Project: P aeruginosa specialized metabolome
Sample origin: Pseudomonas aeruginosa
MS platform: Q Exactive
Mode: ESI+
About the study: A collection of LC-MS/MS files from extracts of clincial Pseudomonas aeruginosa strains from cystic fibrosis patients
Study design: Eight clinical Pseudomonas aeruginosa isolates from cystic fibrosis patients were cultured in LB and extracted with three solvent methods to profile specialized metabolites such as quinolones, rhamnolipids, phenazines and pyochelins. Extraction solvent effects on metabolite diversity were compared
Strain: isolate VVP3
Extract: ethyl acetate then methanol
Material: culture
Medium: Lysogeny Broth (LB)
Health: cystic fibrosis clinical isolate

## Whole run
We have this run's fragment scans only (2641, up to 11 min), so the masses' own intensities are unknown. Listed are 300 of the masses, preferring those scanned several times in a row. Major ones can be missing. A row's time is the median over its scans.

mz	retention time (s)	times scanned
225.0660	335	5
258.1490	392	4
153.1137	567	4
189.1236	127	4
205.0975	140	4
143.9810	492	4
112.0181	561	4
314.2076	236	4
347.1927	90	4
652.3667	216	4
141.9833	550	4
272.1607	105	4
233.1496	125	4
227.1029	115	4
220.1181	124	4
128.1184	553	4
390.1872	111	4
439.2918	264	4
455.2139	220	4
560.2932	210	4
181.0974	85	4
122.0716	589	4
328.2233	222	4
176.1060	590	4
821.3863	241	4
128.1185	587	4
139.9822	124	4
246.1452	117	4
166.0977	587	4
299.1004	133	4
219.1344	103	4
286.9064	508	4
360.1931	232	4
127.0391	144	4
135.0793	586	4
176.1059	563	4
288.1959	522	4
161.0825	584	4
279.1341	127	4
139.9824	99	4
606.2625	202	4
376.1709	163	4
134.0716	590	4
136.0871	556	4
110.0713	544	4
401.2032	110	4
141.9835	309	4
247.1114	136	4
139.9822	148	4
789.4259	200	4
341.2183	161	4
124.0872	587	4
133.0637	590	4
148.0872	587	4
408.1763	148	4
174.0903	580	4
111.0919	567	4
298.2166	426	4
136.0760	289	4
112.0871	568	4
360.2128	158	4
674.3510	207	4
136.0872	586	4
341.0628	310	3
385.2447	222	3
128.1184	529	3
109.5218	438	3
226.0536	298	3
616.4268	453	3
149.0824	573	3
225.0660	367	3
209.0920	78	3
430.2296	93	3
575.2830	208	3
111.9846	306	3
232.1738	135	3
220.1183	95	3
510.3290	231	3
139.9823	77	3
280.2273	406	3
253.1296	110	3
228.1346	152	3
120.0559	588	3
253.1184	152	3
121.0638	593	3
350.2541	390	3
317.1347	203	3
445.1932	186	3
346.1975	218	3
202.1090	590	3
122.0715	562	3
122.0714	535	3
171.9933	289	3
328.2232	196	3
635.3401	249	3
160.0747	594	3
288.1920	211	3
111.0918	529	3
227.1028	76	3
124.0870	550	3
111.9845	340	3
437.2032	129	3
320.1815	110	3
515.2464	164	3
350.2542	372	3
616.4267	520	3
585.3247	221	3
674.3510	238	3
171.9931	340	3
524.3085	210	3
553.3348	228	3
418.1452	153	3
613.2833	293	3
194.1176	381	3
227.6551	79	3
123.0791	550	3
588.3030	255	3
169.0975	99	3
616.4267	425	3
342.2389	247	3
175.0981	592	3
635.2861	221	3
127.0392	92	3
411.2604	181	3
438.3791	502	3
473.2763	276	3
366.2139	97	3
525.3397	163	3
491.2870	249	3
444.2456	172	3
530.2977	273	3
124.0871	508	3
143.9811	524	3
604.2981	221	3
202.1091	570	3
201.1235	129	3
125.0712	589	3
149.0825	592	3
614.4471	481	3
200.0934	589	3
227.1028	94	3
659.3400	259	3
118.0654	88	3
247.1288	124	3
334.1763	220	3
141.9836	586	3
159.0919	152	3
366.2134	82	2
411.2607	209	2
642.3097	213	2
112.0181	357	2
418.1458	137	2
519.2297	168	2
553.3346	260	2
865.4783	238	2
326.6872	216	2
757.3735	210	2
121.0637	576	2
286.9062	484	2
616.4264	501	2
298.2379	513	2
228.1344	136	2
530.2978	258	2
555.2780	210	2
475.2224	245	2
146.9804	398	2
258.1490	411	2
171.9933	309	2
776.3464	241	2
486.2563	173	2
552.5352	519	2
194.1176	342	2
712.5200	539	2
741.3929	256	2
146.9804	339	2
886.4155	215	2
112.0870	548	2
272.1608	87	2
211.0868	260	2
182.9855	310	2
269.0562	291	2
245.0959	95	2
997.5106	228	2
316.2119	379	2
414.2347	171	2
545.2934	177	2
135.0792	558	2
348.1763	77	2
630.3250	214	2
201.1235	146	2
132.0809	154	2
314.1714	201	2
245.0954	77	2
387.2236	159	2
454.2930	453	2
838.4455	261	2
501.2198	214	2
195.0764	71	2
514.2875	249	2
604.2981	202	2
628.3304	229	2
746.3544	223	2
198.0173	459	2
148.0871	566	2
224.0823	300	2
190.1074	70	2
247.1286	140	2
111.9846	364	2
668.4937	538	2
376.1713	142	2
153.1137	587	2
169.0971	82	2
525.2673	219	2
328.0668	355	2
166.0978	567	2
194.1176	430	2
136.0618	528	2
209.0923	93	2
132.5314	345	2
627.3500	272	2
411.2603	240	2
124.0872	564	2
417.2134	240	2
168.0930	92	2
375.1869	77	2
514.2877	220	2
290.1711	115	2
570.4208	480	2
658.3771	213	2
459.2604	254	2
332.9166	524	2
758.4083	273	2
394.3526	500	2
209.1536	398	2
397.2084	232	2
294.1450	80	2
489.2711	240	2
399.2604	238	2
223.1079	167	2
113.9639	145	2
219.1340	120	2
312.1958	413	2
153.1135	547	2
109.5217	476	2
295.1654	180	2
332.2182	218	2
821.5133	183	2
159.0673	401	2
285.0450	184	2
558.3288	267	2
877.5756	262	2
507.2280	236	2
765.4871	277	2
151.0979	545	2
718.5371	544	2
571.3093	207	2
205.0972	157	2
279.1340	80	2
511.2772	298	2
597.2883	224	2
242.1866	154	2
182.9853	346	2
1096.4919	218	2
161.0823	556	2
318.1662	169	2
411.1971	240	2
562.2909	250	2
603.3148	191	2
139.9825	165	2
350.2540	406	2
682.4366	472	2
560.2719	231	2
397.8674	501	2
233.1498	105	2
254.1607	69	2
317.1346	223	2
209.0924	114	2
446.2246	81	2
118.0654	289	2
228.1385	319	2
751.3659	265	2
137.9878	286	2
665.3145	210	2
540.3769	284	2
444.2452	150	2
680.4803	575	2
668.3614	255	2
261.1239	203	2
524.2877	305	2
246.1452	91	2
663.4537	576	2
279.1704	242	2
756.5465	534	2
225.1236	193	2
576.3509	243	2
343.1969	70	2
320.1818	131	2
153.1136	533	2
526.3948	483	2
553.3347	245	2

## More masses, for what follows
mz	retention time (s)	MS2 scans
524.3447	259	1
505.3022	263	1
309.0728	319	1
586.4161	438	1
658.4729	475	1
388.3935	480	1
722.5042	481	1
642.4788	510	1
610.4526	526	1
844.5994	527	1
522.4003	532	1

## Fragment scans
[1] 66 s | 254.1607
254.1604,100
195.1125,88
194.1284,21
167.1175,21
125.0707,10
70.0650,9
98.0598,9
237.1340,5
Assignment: Tentatively Verpacamide A, NC(N)=NCCCC1NC(=O)C2CCCN2C1=O or a related isomer (C11H19N5O2, [M+H]+). Confidence 0.60. Likely class: Carboxylic acids and derivatives.
Fragment ions:
- 254.1604 = precursor
- 237.1340 = C11H17N4O2+
- 195.1125 = C10H15N2O2+
- 194.1284 = C10H16N3O+
- 167.1175 = C9H15N2O+
- 125.0707 = C6H9N2O+
- 98.0598 = C5H8NO+
- 70.0650 = C4H8N+

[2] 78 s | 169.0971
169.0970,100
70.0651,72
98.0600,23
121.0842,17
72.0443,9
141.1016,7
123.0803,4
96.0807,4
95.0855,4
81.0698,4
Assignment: Tentatively Cyclo(-Ala-Pro), CC1N=C(O)C2CCCN2C1=O (C8H12N2O2, [M+H]+). Confidence 0.68. Likely class: Carboxylic acids and derivatives.
Structure candidates for C8H12N2O2 [M+H]+, most likely first:
- Cyclo(-Ala-Pro), CC1N=C(O)C2CCCN2C1=O: 0.68
- something else: 0.32
Fragment ions:
- 169.0970 = precursor
- 141.1016 = C7H13N2O+
- 98.0600 = C5H8NO+
- 96.0807 = C6H10N+
- 95.0855 = C7H11+
- 81.0698 = C6H9+
- 72.0443 = C3H6NO+
- 70.0651 = C4H8N+

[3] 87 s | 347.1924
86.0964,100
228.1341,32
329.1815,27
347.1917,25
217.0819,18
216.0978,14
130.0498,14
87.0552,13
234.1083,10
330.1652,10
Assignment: Tentatively Ile-Asn-Thr, CCC(C)C(N)C(=O)NC(CC(N)=O)C(=O)NC(C(=O)O)C(C)O or a related isomer (C14H26N4O6, [M+H]+). Confidence 0.52. Likely class: Polypeptides.
Structure candidates for C14H26N4O6 [M+H]+, most likely first:
- Ile-Asn-Thr, CCC(C)C(N)C(=O)NC(CC(N)=O)C(=O)NC(C(=O)O)C(C)O: 0.42
- Leu-Asn-Thr, CC(C)CC(N)C(=O)NC(CC(N)=O)C(=O)NC(C(=O)O)C(C)O: 0.07
- something else: 0.51
Fragment ions:
- 347.1917 = precursor
- 330.1652 = C14H24N3O6+
- 329.1815 = C14H25N4O5+
- 234.1083 = C8H16N3O5+
- 228.1341 = C10H18N3O3+
- 217.0819 = C8H13N2O5+
- 216.0978 = C8H14N3O4+
- 130.0498 = C5H8NO3+
- 87.0552 = C3H7N2O+
- 86.0964 = C5H12N+

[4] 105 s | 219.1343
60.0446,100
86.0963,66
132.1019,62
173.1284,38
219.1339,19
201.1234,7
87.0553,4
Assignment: [M+H]+, C9H18N2O4, C(CC(C)C)(NC(=O)C(N)CO)C(=O)O, Serylleucine [level 2] A positional isomer or stereoisomer could give the same spectrum. Belongs to Organic acids and derivatives / Carboxylic acids and derivatives.
Fragment ions:
- 219.1339 = precursor
- 201.1234 = C9H17N2O3+
- 173.1284 = C8H17N2O2+
- 132.1019 = C6H14NO2+
- 87.0553 = C3H7N2O+
- 86.0963 = C5H12N+
- 60.0446 = C2H6NO+

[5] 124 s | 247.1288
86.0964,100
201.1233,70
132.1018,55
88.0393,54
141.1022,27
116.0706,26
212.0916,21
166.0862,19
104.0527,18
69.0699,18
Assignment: Level 2: aspartylleucine | C10H18N2O5 | [M+H]+ | C(N)(CC(=O)O)C(=O)NC(CC(C)C)C(=O)O Regioisomers cannot be ruled out by MS2. Compound class: Organic acids and derivatives > Carboxylic acids and derivatives.
Fragment ions:
- 212.0916 = C10H14NO4+
- 201.1233 = C9H17N2O3+
- 166.0862 = C9H12NO2+
- 141.1022 = C7H13N2O+
- 132.1018 = C6H14NO2+
- 116.0706 = C5H10NO2+
- 88.0393 = C3H6NO2+
- 86.0964 = C5H12N+
- 69.0699 = C5H9+

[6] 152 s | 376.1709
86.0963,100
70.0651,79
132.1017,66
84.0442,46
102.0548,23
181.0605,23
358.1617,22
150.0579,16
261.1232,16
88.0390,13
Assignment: Tentatively Glu-Asp-Ile, CCC(C)C(NC(=O)C(CC(=O)O)NC(=O)C(N)CCC(=O)O)C(=O)O or a related isomer (C15H25N3O8, [M+H]+). Confidence 0.52. Likely class: Polypeptides.
Structure candidates for C15H25N3O8 [M+H]+, most likely first:
- Glu-Asp-Ile, CCC(C)C(NC(=O)C(CC(=O)O)NC(=O)C(N)CCC(=O)O)C(=O)O: 0.26
- Glu-Asp-Leu, CC(C)CC(NC(=O)C(CC(=O)O)NC(=O)C(N)CCC(=O)O)C(=O)O: 0.05
- something else: 0.69
Fragment ions:
- 358.1617 = C15H24N3O7+
- 261.1232 = C14H17N2O3+
- 181.0605 = C8H9N2O3+
- 132.1017 = C6H14NO2+
- 102.0548 = C4H8NO2+
- 88.0390 = C3H6NO2+
- 86.0963 = C5H12N+
- 84.0442 = C4H6NO+
- 70.0651 = C4H8N+

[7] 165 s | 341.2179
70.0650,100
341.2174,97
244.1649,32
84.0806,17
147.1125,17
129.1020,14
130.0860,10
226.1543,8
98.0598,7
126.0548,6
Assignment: C16H28N4O4, seen as [M+H]+. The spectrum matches prolylprolyllysine, C(=O)(C1CCCN1)N1CCCC1C(=O)NC(CCCCN)C(=O)O (MSI level 2). Compound class: Polypeptides.
Fragment ions:
- 341.2174 = precursor
- 244.1649 = C11H22N3O3+
- 226.1543 = C11H20N3O2+
- 147.1125 = C6H15N2O2+
- 130.0860 = C6H12NO2+
- 129.1020 = C6H13N2O+
- 126.0548 = C6H8NO2+
- 98.0598 = C5H8NO+
- 84.0806 = C5H10N+
- 70.0650 = C4H8N+ pyrrolinium (proline/pyrrolidine immonium)

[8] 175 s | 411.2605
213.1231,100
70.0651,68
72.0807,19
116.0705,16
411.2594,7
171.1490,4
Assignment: Likely CC(C)C(N)C(=O)NC(C(=O)N1CCCC1C(=O)N1CCCC1C(=O)O)C(C)C or a close isomer (C20H34N4O5, [M+H]+). Confidence 0.76. Likely class: Polypeptides.
Fragment ions:
- 411.2594 = precursor
- 213.1231 = C10H17N2O3+
- 171.1490 = C9H19N2O+
- 116.0705 = C5H10NO2+
- 72.0807 = C4H10N+
- 70.0651 = C4H8N+

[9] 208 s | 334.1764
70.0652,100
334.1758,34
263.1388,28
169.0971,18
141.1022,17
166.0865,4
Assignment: Likely Ala-Pro-Phe, CC(N)C(=O)N1CCCC1C(=O)NC(Cc1ccccc1)C(=O)O or a close isomer (C17H23N3O4, [M+H]+). Confidence 0.75. Likely class: Polypeptides.
Fragment ions:
- 334.1758 = precursor
- 263.1388 = C14H19N2O3+
- 169.0971 = C8H13N2O2+
- 166.0865 = C9H12NO2+
- 141.1022 = C7H13N2O+
- 70.0652 = C4H8N+

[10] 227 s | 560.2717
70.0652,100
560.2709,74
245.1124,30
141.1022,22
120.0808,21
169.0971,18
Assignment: Likely CC(N)C(=O)N1CCCC1C(=O)NC(Cc1ccccc1)C(=O)N1CCCC1C(=O)NC(CCC(=O)O)C(=O)O or a close isomer (C27H37N5O8, [M+H]+). Confidence 0.77. Likely class: Polypeptides.
Fragment ions:
- 560.2709 = precursor
- 245.1124 = C10H17N2O5+
- 169.0971 = C8H13N2O2+
- 141.1022 = C7H13N2O+
- 120.0808 = C8H10N+
- 70.0652 = C4H8N+

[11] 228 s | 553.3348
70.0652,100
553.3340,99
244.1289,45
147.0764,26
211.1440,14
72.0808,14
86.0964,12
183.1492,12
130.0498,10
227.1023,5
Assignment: Tentatively CC(C)CC(N)C(=O)N1CCCC1C(=O)NC(C(=O)N1CCCC1C(=O)NC(CCC(N)=O)C(=O)O)C(C)C or a related isomer (C26H44N6O7, [M+H]+). Confidence 0.54.
Fragment ions:
- 553.3340 = precursor
- 244.1289 = C10H18N3O4+
- 227.1023 = C10H15N2O4+
- 211.1440 = C11H19N2O2+
- 183.1492 = C10H19N2O+
- 147.0764 = C5H11N2O3+
- 130.0498 = C5H8NO3+
- 86.0964 = C5H12N+
- 72.0808 = C4H10N+
- 70.0652 = C4H8N+

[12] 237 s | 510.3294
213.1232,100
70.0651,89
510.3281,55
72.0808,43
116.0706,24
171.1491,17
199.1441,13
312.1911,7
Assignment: Likely CC(C)C(N)C(=O)NC(C(=O)NC(C(=O)N1CCCC1C(=O)N1CCCC1C(=O)O)C(C)C)C(C)C or a close isomer (C25H43N5O6, [M+H]+). Confidence 0.80. Likely class: Polypeptides.
Fragment ions:
- 510.3281 = precursor
- 312.1911 = C15H26N3O4+
- 213.1232 = C10H17N2O3+
- 199.1441 = C10H19N2O2+
- 171.1491 = C9H19N2O+
- 116.0706 = C5H10NO2+
- 72.0808 = C4H10N+
- 70.0651 = C4H8N+

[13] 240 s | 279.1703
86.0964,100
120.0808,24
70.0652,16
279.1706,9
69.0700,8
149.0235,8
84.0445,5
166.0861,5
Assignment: [M+H]+ of H-Leu-Phe-OH (C15H22N2O3); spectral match. c1cccc(CC(NC(=O)C(N)CC(C)C)C(=O)O)c1 Stereochemistry is not determined. (Organic acids and derivatives > Carboxylic acids and derivatives).
Fragment ions:
- 279.1706 = precursor
- 166.0861 = C9H12NO2+
- 149.0235 = C8H5O3+
- 120.0808 = C8H10N+
- 86.0964 = C5H12N+
- 84.0445 = C4H6NO+
- 70.0652 = C4H8N+
- 69.0700 = C5H9+

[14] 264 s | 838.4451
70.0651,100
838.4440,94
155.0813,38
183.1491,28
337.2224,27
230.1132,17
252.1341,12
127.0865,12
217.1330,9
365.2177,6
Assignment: Tentatively CCC(C)C(NC(=O)C1CCCN1C(=O)CNC(=O)C1CCCN1C(=O)C(Cc1ccccc1)NC(=O)C1CCCN1)C(=O)N1CCCC1C(=O)NC(CC(N)=O)C(=O)O or a related isomer (C41H59N9O10, [M+H]+). Confidence 0.51. Likely class: Peptidomimetics.
Structure candidates for C41H59N9O10 [M+H]+, most likely first:
- CCC(C)C(NC(=O)C1CCCN1C(=O)CNC(=O)C1CCCN1C(=O)C(Cc1ccccc1)NC(=O)C1CCCN1)C(=O)N1CCCC1C(=O)NC(CC(N)=O)C(=O)O: 0.42
- CC(C)CC(NC(=O)C1CCCN1C(=O)CNC(=O)C1CCCN1C(=O)C(Cc1ccccc1)NC(=O)C1CCCN1)C(=O)N1CCCC1C(=O)NC(CC(N)=O)C(=O)O (in silico): 0.03
- something else: 0.55
Fragment ions:
- 838.4440 = precursor
- 252.1341 = C12H18N3O3+
- 230.1132 = C9H16N3O4+
- 217.1330 = C13H17N2O+
- 183.1491 = C10H19N2O+
- 155.0813 = C7H11N2O2+
- 127.0865 = C6H11N2O+
- 70.0651 = C4H8N+

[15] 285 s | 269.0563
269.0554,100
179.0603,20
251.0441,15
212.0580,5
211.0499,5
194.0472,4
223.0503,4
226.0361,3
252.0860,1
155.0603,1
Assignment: C14H8N2O4, [M+H]+: Phenazine-1,6-dicarboxylic acid or an isomer (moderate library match). c12nc3cccc(C(=O)O)c3nc1cccc2C(=O)O. Belongs to Organoheterocyclic compounds > Diazanaphthalenes.
Fragment ions:
- 269.0554 = precursor
- 223.0503 = C13H7N2O2+
- 212.0580 = C12H8N2O2+•
- 211.0499 = C12H7N2O2+
- 179.0603 = C12H7N2+
- 155.0603 = C10H7N2+

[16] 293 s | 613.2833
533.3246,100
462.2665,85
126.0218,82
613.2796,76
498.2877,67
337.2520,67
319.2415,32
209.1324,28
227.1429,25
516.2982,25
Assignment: Tentatively 3-Sulfocholyltaurine, CC(CCC(=O)NCCS(=O)(=O)O)C1CCC2C3C(O)CC4CC(OS(=O)(=O)O)CCC4(C)C3CC(O)C12C or a related isomer (C26H45NO10S2, [M+NH4]+). Confidence 0.52. Likely class: Steroids and steroid derivatives.
Structure candidates for C26H45NO10S2 [M+NH4]+, most likely first:
- 3-Sulfocholyltaurine, CC(CCC(=O)NCCS(=O)(=O)O)C1CCC2C3C(O)CC4CC(OS(=O)(=O)O)CCC4(C)C3CC(O)C12C: 0.26
- CC(CCC(=O)NCCS(=O)(=O)O)C1CCC2C3C(OS(=O)(=O)O)CC4CC(O)CCC4(C)C3CC(O)C12C: 0.16
- something else: 0.58
Fragment ions:
- 613.2796 = precursor
- 533.3246 = C26H49N2O7S+
- 516.2982 = C26H46NO7S+
- 227.1429 = C16H19O+
- 126.0218 = C2H8NO3S+

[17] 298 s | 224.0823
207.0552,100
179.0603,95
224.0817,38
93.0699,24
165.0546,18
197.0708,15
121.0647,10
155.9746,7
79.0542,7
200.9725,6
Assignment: Tentatively phenazine-1-carboxamide, NC(=O)c1cccc2nc3ccccc3nc12 (C13H9N3O, [M+H]+). Confidence 0.61.
Structure candidates for C13H9N3O [M+H]+, most likely first:
- phenazine-1-carboxamide, NC(=O)c1cccc2nc3ccccc3nc12: 0.61
- something else: 0.39
Fragment ions:
- 224.0817 = precursor
- 207.0552 = C13H7N2O+
- 197.0708 = C12H9N2O+
- 179.0603 = C12H7N2+

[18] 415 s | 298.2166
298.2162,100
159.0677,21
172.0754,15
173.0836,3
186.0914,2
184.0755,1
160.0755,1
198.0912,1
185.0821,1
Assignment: Level 3: C20H27NO | [M+H]+ | CCCCCCCCC=CCc1cc(=O)c2ccccc2[nH]1 or isomer The spectrum does not place double bonds or branches.
Fragment ions:
- 298.2162 = precursor
- 198.0912 = C13H12NO+
- 186.0914 = C12H12NO+
- 184.0755 = C12H10NO+
- 173.0836 = C11H11NO+•
- 172.0754 = C11H10NO+
- 160.0755 = C10H10NO+
- 159.0677 = C10H9NO+•

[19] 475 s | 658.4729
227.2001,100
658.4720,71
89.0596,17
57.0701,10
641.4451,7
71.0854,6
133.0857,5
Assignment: Likely CCCCCCCCCCCC(=O)OCCOCCOCCOCCOCCOCCOCCOCCOCCOCCO or a close isomer (C32H64O12, [M+NH4]+). Confidence 0.73. Likely class: Fatty Acyls.
Fragment ions:
- 658.4720 = precursor
- 641.4451 = C32H65O12+
- 227.2001 = C14H27O2+
- 133.0857 = C6H13O3+
- 89.0596 = C4H9O2+
- 71.0854 = C5H11+
- 57.0701 = C4H9+

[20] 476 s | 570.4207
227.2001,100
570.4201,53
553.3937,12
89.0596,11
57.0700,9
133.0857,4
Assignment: Likely CCCCCCCCCCCC(=O)OCCOCCOCCOCCOCCOCCOCCOCCO or a close isomer (C28H56O10, [M+NH4]+). Confidence 0.77. Likely class: Fatty Acyls.
Fragment ions:
- 570.4201 = precursor
- 553.3937 = C28H57O10+
- 227.2001 = C14H27O2+
- 133.0857 = C6H13O3+
- 89.0596 = C4H9O2+
- 57.0700 = C4H9+

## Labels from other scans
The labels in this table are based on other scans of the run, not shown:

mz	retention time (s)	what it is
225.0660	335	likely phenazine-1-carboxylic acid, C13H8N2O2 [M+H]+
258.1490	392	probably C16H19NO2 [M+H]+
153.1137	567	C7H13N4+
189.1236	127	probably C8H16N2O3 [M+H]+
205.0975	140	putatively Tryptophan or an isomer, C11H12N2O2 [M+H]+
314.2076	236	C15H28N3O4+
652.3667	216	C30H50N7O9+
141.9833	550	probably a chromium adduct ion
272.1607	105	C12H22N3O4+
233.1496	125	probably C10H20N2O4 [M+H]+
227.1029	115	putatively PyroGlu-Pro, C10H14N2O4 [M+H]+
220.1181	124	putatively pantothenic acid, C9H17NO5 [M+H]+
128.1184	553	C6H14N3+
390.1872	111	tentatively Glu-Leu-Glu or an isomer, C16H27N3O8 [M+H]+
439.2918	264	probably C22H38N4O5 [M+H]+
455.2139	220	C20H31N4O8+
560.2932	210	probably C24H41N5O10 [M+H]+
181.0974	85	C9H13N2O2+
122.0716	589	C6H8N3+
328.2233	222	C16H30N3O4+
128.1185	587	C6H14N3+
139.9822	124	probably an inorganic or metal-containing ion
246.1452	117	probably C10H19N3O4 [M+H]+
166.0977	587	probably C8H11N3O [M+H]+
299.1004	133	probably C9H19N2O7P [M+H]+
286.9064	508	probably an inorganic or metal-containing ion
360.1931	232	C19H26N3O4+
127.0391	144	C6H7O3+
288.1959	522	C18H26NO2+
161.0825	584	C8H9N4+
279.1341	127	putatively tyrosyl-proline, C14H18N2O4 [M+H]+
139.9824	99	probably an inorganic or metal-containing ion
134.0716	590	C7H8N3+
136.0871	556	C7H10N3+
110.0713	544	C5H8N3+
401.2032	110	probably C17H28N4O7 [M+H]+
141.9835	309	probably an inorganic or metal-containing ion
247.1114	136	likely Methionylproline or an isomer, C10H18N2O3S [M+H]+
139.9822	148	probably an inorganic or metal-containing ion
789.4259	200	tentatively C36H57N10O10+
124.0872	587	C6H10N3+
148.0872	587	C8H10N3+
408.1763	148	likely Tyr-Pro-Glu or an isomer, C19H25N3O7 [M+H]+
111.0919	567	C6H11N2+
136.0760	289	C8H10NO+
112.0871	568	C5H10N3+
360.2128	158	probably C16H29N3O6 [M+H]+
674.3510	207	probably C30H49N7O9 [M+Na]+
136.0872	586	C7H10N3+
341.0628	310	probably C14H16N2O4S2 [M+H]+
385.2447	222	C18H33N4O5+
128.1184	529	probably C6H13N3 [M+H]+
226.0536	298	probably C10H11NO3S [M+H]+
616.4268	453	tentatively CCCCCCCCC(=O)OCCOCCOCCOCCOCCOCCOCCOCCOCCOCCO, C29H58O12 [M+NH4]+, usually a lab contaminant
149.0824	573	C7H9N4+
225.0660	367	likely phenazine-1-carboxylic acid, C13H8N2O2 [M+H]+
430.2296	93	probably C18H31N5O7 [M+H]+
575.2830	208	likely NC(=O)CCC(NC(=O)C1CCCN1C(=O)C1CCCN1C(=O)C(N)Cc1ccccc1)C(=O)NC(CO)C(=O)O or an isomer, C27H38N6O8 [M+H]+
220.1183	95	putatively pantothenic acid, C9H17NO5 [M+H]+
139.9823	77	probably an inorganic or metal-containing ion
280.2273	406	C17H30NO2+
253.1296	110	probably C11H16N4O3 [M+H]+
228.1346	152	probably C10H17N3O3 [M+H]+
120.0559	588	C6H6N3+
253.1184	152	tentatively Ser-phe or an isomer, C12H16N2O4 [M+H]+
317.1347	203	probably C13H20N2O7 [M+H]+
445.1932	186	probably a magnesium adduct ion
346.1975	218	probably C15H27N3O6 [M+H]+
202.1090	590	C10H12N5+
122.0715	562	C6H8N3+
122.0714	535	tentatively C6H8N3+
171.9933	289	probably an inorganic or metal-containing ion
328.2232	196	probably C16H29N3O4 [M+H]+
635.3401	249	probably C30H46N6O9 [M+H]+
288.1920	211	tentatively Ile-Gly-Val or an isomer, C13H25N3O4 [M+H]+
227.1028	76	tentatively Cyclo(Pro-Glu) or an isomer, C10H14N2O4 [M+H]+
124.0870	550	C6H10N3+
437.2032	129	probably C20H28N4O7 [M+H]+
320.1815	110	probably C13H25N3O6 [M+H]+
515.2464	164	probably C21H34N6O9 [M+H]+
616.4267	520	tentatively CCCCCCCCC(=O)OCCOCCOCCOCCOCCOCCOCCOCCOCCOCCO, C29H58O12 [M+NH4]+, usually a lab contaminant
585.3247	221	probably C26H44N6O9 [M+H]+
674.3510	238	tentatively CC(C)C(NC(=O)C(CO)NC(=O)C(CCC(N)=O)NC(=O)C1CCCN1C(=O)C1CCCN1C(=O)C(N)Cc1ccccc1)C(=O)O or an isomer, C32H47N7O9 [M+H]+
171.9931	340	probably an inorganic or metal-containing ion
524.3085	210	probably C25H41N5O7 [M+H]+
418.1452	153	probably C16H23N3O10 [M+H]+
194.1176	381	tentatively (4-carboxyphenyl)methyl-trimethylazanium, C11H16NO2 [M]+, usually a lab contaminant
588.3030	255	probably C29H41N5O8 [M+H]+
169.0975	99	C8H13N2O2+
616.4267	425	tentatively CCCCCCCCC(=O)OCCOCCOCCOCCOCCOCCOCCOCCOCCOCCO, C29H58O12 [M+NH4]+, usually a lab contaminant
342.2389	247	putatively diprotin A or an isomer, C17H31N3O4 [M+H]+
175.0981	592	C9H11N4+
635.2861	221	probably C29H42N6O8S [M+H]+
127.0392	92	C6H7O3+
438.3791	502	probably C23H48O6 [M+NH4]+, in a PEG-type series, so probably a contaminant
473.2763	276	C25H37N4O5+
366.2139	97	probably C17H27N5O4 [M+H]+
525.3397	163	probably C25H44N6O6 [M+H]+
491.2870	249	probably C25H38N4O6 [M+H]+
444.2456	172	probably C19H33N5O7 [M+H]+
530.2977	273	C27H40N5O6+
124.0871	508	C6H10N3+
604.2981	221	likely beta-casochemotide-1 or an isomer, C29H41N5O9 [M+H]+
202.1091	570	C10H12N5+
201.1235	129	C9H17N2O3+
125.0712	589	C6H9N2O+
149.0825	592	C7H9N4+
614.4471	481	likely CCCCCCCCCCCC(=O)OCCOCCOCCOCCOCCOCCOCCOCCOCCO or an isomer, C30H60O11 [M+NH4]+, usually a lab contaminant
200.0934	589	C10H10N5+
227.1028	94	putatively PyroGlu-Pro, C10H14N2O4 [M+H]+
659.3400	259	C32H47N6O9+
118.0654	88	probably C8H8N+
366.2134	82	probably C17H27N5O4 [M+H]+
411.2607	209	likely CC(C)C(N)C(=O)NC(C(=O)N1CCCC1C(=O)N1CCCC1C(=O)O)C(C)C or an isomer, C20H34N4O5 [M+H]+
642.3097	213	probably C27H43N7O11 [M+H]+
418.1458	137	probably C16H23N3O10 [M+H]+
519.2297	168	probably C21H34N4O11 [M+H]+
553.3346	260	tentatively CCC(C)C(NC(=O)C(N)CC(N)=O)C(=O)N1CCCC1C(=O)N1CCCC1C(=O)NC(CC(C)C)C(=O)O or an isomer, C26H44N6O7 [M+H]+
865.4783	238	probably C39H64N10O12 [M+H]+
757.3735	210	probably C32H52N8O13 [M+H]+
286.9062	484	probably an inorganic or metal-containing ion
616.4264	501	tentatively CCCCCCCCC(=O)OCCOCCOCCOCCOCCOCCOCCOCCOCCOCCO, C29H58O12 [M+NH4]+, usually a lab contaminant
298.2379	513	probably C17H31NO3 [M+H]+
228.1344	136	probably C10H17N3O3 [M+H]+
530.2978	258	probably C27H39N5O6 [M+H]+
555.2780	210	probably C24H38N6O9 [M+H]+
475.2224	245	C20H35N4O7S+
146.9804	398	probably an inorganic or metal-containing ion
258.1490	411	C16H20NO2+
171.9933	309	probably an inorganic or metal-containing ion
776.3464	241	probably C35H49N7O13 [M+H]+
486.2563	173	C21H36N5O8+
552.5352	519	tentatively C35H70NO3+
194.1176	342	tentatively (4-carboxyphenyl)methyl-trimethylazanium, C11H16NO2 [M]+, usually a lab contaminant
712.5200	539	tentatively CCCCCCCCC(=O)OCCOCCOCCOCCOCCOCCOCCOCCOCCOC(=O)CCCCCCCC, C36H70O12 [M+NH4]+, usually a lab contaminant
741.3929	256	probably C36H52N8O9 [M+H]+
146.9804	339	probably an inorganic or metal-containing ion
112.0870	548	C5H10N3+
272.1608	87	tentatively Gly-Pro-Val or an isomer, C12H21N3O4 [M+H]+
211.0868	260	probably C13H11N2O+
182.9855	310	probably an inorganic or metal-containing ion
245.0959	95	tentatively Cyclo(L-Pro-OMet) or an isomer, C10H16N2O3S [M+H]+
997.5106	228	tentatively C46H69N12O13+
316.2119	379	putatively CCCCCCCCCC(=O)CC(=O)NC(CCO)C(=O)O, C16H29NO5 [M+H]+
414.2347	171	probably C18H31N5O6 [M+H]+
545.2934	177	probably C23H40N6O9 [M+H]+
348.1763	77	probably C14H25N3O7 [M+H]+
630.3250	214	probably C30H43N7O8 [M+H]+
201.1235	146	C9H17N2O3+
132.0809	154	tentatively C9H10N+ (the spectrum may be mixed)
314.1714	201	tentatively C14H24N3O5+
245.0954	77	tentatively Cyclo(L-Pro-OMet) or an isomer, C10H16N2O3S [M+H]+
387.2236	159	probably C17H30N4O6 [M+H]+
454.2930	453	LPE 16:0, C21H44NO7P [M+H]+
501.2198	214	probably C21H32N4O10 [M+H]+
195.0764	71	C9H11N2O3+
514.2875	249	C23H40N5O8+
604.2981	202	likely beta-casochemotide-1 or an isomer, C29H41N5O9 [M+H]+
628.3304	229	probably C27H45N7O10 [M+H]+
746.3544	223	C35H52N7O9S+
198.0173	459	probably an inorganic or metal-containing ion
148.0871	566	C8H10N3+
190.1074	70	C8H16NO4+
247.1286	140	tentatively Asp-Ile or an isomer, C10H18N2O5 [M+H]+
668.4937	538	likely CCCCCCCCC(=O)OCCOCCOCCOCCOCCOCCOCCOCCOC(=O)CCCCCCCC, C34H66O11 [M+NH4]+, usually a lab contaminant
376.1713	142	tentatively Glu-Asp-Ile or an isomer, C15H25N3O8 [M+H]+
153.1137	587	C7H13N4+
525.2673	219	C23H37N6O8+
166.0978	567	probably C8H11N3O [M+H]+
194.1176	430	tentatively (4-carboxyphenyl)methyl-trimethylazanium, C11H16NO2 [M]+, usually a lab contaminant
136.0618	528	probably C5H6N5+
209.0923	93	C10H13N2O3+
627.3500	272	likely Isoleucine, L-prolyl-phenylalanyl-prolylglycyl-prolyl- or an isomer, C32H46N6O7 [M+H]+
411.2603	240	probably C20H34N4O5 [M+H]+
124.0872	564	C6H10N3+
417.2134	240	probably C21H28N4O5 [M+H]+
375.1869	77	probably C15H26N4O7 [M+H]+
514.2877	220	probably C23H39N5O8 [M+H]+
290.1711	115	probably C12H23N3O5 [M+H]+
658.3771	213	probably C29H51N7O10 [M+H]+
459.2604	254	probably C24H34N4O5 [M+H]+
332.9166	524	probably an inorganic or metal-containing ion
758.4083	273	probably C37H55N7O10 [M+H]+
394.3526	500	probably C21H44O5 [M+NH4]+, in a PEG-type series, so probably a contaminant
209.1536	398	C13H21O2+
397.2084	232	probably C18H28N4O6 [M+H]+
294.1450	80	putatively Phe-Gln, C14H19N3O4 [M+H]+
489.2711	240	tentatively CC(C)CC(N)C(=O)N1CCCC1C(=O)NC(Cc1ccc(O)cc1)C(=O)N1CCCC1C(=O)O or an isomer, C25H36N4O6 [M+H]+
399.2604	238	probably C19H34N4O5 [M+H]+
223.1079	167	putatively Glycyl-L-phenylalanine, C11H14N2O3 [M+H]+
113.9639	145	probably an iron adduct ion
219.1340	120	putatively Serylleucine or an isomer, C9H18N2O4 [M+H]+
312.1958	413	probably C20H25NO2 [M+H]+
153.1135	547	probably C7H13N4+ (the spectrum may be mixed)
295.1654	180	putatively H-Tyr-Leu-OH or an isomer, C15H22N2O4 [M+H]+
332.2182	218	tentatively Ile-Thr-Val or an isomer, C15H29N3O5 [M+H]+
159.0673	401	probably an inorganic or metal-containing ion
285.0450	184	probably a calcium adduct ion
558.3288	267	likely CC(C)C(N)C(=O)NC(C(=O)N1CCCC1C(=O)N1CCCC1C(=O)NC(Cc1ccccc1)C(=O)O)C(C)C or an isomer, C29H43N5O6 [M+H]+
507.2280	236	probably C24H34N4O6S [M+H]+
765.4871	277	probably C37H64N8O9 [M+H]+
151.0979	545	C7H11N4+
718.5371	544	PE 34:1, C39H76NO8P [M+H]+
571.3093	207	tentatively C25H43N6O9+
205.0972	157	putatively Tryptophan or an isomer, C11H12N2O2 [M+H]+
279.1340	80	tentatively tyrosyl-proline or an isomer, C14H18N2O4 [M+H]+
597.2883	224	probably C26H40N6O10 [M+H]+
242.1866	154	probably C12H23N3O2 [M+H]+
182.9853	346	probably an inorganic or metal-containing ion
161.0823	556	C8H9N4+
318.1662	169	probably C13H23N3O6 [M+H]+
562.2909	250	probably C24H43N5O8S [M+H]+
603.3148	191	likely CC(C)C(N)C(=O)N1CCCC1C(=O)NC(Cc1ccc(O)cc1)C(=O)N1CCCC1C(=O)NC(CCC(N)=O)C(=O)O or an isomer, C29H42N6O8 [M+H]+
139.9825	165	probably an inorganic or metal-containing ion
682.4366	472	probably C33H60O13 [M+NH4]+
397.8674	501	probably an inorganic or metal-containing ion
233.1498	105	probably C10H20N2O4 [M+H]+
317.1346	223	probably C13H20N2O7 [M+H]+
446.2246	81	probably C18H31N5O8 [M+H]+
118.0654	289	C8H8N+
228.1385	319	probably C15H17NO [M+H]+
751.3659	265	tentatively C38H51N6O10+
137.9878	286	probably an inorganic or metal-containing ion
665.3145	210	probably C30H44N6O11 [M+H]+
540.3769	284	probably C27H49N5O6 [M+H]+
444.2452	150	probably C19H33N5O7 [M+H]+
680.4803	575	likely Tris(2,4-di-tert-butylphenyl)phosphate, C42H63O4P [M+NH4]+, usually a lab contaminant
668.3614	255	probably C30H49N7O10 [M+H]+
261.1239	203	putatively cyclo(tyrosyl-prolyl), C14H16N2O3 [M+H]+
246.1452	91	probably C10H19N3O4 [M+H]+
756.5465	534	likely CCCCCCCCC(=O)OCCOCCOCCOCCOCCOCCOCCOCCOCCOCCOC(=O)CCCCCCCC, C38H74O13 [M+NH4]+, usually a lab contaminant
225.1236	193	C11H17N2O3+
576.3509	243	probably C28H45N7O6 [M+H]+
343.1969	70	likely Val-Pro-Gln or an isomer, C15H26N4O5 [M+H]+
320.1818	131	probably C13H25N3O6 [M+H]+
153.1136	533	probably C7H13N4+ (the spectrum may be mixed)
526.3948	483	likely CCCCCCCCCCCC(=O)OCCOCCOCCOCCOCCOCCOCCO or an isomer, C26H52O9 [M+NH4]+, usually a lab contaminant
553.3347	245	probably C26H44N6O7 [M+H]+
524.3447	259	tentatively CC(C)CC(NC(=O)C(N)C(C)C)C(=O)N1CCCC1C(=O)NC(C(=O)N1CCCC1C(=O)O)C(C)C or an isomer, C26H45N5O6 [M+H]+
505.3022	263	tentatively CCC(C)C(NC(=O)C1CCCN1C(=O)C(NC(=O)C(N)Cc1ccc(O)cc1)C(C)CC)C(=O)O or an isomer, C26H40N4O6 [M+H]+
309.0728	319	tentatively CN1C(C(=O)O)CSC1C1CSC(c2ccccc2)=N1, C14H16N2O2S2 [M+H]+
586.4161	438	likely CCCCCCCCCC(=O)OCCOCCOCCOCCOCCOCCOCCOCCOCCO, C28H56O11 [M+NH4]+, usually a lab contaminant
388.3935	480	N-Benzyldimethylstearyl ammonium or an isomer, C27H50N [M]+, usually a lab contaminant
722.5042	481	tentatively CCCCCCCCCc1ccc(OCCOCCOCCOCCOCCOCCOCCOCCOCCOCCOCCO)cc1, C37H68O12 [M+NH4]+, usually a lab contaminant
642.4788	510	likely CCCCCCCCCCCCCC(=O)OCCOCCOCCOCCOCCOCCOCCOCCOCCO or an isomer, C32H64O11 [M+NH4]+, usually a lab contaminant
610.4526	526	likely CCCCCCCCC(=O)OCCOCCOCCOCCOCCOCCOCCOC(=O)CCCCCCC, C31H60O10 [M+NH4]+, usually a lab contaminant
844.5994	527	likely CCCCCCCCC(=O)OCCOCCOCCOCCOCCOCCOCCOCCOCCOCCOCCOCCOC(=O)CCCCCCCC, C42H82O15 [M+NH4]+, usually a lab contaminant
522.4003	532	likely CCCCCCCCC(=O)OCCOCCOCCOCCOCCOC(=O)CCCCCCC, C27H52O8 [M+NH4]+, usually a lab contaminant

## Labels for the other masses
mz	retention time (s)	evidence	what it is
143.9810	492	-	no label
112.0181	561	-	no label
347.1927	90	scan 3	tentatively Ile-Asn-Thr or an isomer, C14H26N4O6 [M+H]+
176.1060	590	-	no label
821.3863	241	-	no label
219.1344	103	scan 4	putatively Serylleucine or an isomer, C9H18N2O4 [M+H]+
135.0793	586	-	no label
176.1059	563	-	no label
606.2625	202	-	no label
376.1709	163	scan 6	tentatively Glu-Asp-Ile or an isomer, C15H25N3O8 [M+H]+
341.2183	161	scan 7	putatively prolylprolyllysine, C16H28N4O4 [M+H]+
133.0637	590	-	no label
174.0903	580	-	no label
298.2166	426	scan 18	tentatively CCCCCCCCC=CCc1cc(=O)c2ccccc2[nH]1 or an isomer, C20H27NO [M+H]+
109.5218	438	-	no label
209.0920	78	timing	probably [M+H-H2O]+ of the molecule that gives 227.1028 (tentatively Cyclo(Pro-Glu) or an isomer)
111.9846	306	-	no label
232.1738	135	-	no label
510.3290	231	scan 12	likely CC(C)C(N)C(=O)NC(C(=O)NC(C(=O)N1CCCC1C(=O)N1CCCC1C(=O)O)C(C)C)C(C)C or an isomer, C25H43N5O6 [M+H]+
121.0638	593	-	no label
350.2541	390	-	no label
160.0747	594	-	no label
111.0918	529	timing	probably [M+H-NH3]+ of the molecule that gives 128.1184 (C6H13N3)
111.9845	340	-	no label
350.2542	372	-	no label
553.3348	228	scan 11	tentatively CC(C)CC(N)C(=O)N1CCCC1C(=O)NC(C(=O)N1CCCC1C(=O)NC(CCC(N)=O)C(=O)O)C(C)C or an isomer, C26H44N6O7 [M+H]+
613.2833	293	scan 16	tentatively 3-Sulfocholyltaurine or an isomer, C26H45NO10S2 [M+NH4]+
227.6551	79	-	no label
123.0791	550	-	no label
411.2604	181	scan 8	likely CC(C)C(N)C(=O)NC(C(=O)N1CCCC1C(=O)N1CCCC1C(=O)O)C(C)C or an isomer, C20H34N4O5 [M+H]+
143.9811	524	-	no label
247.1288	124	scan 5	putatively aspartylleucine or an isomer, C10H18N2O5 [M+H]+
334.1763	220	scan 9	likely Ala-Pro-Phe or an isomer, C17H23N3O4 [M+H]+
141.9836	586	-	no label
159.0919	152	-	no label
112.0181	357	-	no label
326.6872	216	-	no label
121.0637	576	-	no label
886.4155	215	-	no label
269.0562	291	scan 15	tentatively Phenazine-1,6-dicarboxylic acid or an isomer, C14H8N2O4 [M+H]+
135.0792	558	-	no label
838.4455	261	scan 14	tentatively CCC(C)C(NC(=O)C1CCCN1C(=O)CNC(=O)C1CCCN1C(=O)C(Cc1ccccc1)NC(=O)C1CCCN1)C(=O)N1CCCC1C(=O)NC(CC(N)=O)C(=O)O or an isomer, C41H59N9O10 [M+H]+
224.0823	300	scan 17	tentatively phenazine-1-carboxamide, C13H9N3O [M+H]+
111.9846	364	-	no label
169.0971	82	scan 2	tentatively Cyclo(-Ala-Pro), C8H12N2O2 [M+H]+
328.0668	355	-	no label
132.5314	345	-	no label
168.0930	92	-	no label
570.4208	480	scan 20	likely CCCCCCCCCCCC(=O)OCCOCCOCCOCCOCCOCCOCCOCCO or an isomer, C28H56O10 [M+NH4]+, usually a lab contaminant
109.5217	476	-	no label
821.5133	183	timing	probably [2M+H]+ of the molecule that gives 411.2604 (C20H34N4O5)
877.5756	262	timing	probably [2M+H]+ of the molecule that gives 439.2918 (C22H38N4O5)
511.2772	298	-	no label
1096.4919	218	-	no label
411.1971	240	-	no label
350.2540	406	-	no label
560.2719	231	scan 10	likely CC(N)C(=O)N1CCCC1C(=O)NC(Cc1ccccc1)C(=O)N1CCCC1C(=O)NC(CCC(=O)O)C(=O)O or an isomer, C27H37N5O8 [M+H]+
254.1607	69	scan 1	tentatively Verpacamide A or an isomer, C11H19N5O2 [M+H]+
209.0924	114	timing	probably [M+H-H2O]+ of the molecule that gives 227.1029 (putatively PyroGlu-Pro)
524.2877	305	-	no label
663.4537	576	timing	probably [M+H]+ of the molecule that gives 680.4803 (likely Tris(2,4-di-tert-butylphenyl)phosphate), usually a lab contaminant
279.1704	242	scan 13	putatively H-Leu-Phe-OH or an isomer, C15H22N2O3 [M+H]+
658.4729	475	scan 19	likely CCCCCCCCCCCC(=O)OCCOCCOCCOCCOCCOCCOCCOCCOCCOCCO or an isomer, C32H64O12 [M+NH4]+, usually a lab contaminant

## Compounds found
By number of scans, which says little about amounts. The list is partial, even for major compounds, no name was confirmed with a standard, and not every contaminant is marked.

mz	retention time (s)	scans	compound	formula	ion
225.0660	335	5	likely phenazine-1-carboxylic acid	C13H8N2O2	[M+H]+
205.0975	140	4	putatively Tryptophan or an isomer	C11H12N2O2	[M+H]+
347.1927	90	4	tentatively Ile-Asn-Thr or an isomer	C14H26N4O6	[M+H]+
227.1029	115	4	putatively PyroGlu-Pro	C10H14N2O4	[M+H]+
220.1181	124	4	putatively pantothenic acid	C9H17NO5	[M+H]+
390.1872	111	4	tentatively Glu-Leu-Glu or an isomer	C16H27N3O8	[M+H]+
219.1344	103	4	putatively Serylleucine or an isomer	C9H18N2O4	[M+H]+
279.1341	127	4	putatively tyrosyl-proline	C14H18N2O4	[M+H]+
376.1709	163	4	tentatively Glu-Asp-Ile or an isomer	C15H25N3O8	[M+H]+
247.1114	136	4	likely Methionylproline or an isomer	C10H18N2O3S	[M+H]+
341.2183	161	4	putatively prolylprolyllysine	C16H28N4O4	[M+H]+
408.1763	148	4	likely Tyr-Pro-Glu or an isomer	C19H25N3O7	[M+H]+
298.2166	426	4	tentatively CCCCCCCCC=CCc1cc(=O)c2ccccc2[nH]1 or an isomer	C20H27NO	[M+H]+
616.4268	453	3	tentatively CCCCCCCCC(=O)OCCOCCOCCOCCOCCOCCOCCOCCOCCOCCO, usually a lab contaminant	C29H58O12	[M+NH4]+
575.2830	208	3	likely NC(=O)CCC(NC(=O)C1CCCN1C(=O)C1CCCN1C(=O)C(N)Cc1ccccc1)C(=O)NC(CO)C(=O)O or an isomer	C27H38N6O8	[M+H]+
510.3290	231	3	likely CC(C)C(N)C(=O)NC(C(=O)NC(C(=O)N1CCCC1C(=O)N1CCCC1C(=O)O)C(C)C)C(C)C or an isomer	C25H43N5O6	[M+H]+
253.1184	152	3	tentatively Ser-phe or an isomer	C12H16N2O4	[M+H]+
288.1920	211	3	tentatively Ile-Gly-Val or an isomer	C13H25N3O4	[M+H]+
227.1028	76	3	tentatively Cyclo(Pro-Glu) or an isomer	C10H14N2O4	[M+H]+
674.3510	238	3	tentatively CC(C)C(NC(=O)C(CO)NC(=O)C(CCC(N)=O)NC(=O)C1CCCN1C(=O)C1CCCN1C(=O)C(N)Cc1ccccc1)C(=O)O or an isomer	C32H47N7O9	[M+H]+
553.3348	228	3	tentatively CC(C)CC(N)C(=O)N1CCCC1C(=O)NC(C(=O)N1CCCC1C(=O)NC(CCC(N)=O)C(=O)O)C(C)C or an isomer	C26H44N6O7	[M+H]+
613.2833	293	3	tentatively 3-Sulfocholyltaurine or an isomer	C26H45NO10S2	[M+NH4]+
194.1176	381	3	tentatively (4-carboxyphenyl)methyl-trimethylazanium, usually a lab contaminant	C11H16NO2	[M]+
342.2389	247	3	putatively diprotin A or an isomer	C17H31N3O4	[M+H]+
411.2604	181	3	likely CC(C)C(N)C(=O)NC(C(=O)N1CCCC1C(=O)N1CCCC1C(=O)O)C(C)C or an isomer	C20H34N4O5	[M+H]+
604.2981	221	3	likely beta-casochemotide-1 or an isomer	C29H41N5O9	[M+H]+
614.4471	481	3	likely CCCCCCCCCCCC(=O)OCCOCCOCCOCCOCCOCCOCCOCCOCCO or an isomer, usually a lab contaminant	C30H60O11	[M+NH4]+
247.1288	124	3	putatively aspartylleucine or an isomer	C10H18N2O5	[M+H]+
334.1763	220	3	likely Ala-Pro-Phe or an isomer	C17H23N3O4	[M+H]+
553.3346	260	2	tentatively CCC(C)C(NC(=O)C(N)CC(N)=O)C(=O)N1CCCC1C(=O)N1CCCC1C(=O)NC(CC(C)C)C(=O)O or an isomer	C26H44N6O7	[M+H]+
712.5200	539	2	tentatively CCCCCCCCC(=O)OCCOCCOCCOCCOCCOCCOCCOCCOCCOC(=O)CCCCCCCC, usually a lab contaminant	C36H70O12	[M+NH4]+
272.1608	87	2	tentatively Gly-Pro-Val or an isomer	C12H21N3O4	[M+H]+
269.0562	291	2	tentatively Phenazine-1,6-dicarboxylic acid or an isomer	C14H8N2O4	[M+H]+
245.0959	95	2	tentatively Cyclo(L-Pro-OMet) or an isomer	C10H16N2O3S	[M+H]+
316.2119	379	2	putatively CCCCCCCCCC(=O)CC(=O)NC(CCO)C(=O)O	C16H29NO5	[M+H]+
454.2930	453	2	LPE 16:0	C21H44NO7P	[M+H]+
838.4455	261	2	tentatively CCC(C)C(NC(=O)C1CCCN1C(=O)CNC(=O)C1CCCN1C(=O)C(Cc1ccccc1)NC(=O)C1CCCN1)C(=O)N1CCCC1C(=O)NC(CC(N)=O)C(=O)O or an isomer	C41H59N9O10	[M+H]+
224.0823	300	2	tentatively phenazine-1-carboxamide	C13H9N3O	[M+H]+
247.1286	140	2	tentatively Asp-Ile or an isomer	C10H18N2O5	[M+H]+
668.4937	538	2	likely CCCCCCCCC(=O)OCCOCCOCCOCCOCCOCCOCCOCCOC(=O)CCCCCCCC, usually a lab contaminant	C34H66O11	[M+NH4]+
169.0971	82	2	tentatively Cyclo(-Ala-Pro)	C8H12N2O2	[M+H]+
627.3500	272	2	likely Isoleucine, L-prolyl-phenylalanyl-prolylglycyl-prolyl- or an isomer	C32H46N6O7	[M+H]+
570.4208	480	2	likely CCCCCCCCCCCC(=O)OCCOCCOCCOCCOCCOCCOCCOCCO or an isomer, usually a lab contaminant	C28H56O10	[M+NH4]+
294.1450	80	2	putatively Phe-Gln	C14H19N3O4	[M+H]+
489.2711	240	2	tentatively CC(C)CC(N)C(=O)N1CCCC1C(=O)NC(Cc1ccc(O)cc1)C(=O)N1CCCC1C(=O)O or an isomer	C25H36N4O6	[M+H]+
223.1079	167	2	putatively Glycyl-L-phenylalanine	C11H14N2O3	[M+H]+
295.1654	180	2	putatively H-Tyr-Leu-OH or an isomer	C15H22N2O4	[M+H]+
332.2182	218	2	tentatively Ile-Thr-Val or an isomer	C15H29N3O5	[M+H]+
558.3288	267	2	likely CC(C)C(N)C(=O)NC(C(=O)N1CCCC1C(=O)N1CCCC1C(=O)NC(Cc1ccccc1)C(=O)O)C(C)C or an isomer	C29H43N5O6	[M+H]+
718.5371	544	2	PE 34:1	C39H76NO8P	[M+H]+
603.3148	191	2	likely CC(C)C(N)C(=O)N1CCCC1C(=O)NC(Cc1ccc(O)cc1)C(=O)N1CCCC1C(=O)NC(CCC(N)=O)C(=O)O or an isomer	C29H42N6O8	[M+H]+
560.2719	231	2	likely CC(N)C(=O)N1CCCC1C(=O)NC(Cc1ccccc1)C(=O)N1CCCC1C(=O)NC(CCC(=O)O)C(=O)O or an isomer	C27H37N5O8	[M+H]+
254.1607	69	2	tentatively Verpacamide A or an isomer	C11H19N5O2	[M+H]+
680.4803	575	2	likely Tris(2,4-di-tert-butylphenyl)phosphate, usually a lab contaminant	C42H63O4P	[M+NH4]+
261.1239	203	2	putatively cyclo(tyrosyl-prolyl)	C14H16N2O3	[M+H]+
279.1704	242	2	putatively H-Leu-Phe-OH or an isomer	C15H22N2O3	[M+H]+
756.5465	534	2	likely CCCCCCCCC(=O)OCCOCCOCCOCCOCCOCCOCCOCCOCCOCCOC(=O)CCCCCCCC, usually a lab contaminant	C38H74O13	[M+NH4]+
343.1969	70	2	likely Val-Pro-Gln or an isomer	C15H26N4O5	[M+H]+
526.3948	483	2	likely CCCCCCCCCCCC(=O)OCCOCCOCCOCCOCCOCCOCCO or an isomer, usually a lab contaminant	C26H52O9	[M+NH4]+
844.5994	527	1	likely CCCCCCCCC(=O)OCCOCCOCCOCCOCCOCCOCCOCCOCCOCCOCCOCCOC(=O)CCCCCCCC, usually a lab contaminant	C42H82O15	[M+NH4]+
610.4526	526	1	likely CCCCCCCCC(=O)OCCOCCOCCOCCOCCOCCOCCOC(=O)CCCCCCC, usually a lab contaminant	C31H60O10	[M+NH4]+
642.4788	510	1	likely CCCCCCCCCCCCCC(=O)OCCOCCOCCOCCOCCOCCOCCOCCOCCO or an isomer, usually a lab contaminant	C32H64O11	[M+NH4]+
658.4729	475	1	likely CCCCCCCCCCCC(=O)OCCOCCOCCOCCOCCOCCOCCOCCOCCOCCO or an isomer, usually a lab contaminant	C32H64O12	[M+NH4]+
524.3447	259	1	tentatively CC(C)CC(NC(=O)C(N)C(C)C)C(=O)N1CCCC1C(=O)NC(C(=O)N1CCCC1C(=O)O)C(C)C or an isomer	C26H45N5O6	[M+H]+
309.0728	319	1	tentatively CN1C(C(=O)O)CSC1C1CSC(c2ccccc2)=N1	C14H16N2O2S2	[M+H]+
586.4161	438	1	likely CCCCCCCCCC(=O)OCCOCCOCCOCCOCCOCCOCCOCCOCCO, usually a lab contaminant	C28H56O11	[M+NH4]+
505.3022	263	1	tentatively CCC(C)C(NC(=O)C1CCCN1C(=O)C(NC(=O)C(N)Cc1ccc(O)cc1)C(C)CC)C(=O)O or an isomer	C26H40N4O6	[M+H]+
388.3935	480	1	N-Benzyldimethylstearyl ammonium or an isomer, usually a lab contaminant	C27H50N	[M]+
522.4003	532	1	likely CCCCCCCCC(=O)OCCOCCOCCOCCOCCOC(=O)CCCCCCC, usually a lab contaminant	C27H52O8	[M+NH4]+
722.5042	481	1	tentatively CCCCCCCCCc1ccc(OCCOCCOCCOCCOCCOCCOCCOCCOCCOCCOCCO)cc1, usually a lab contaminant	C37H68O12	[M+NH4]+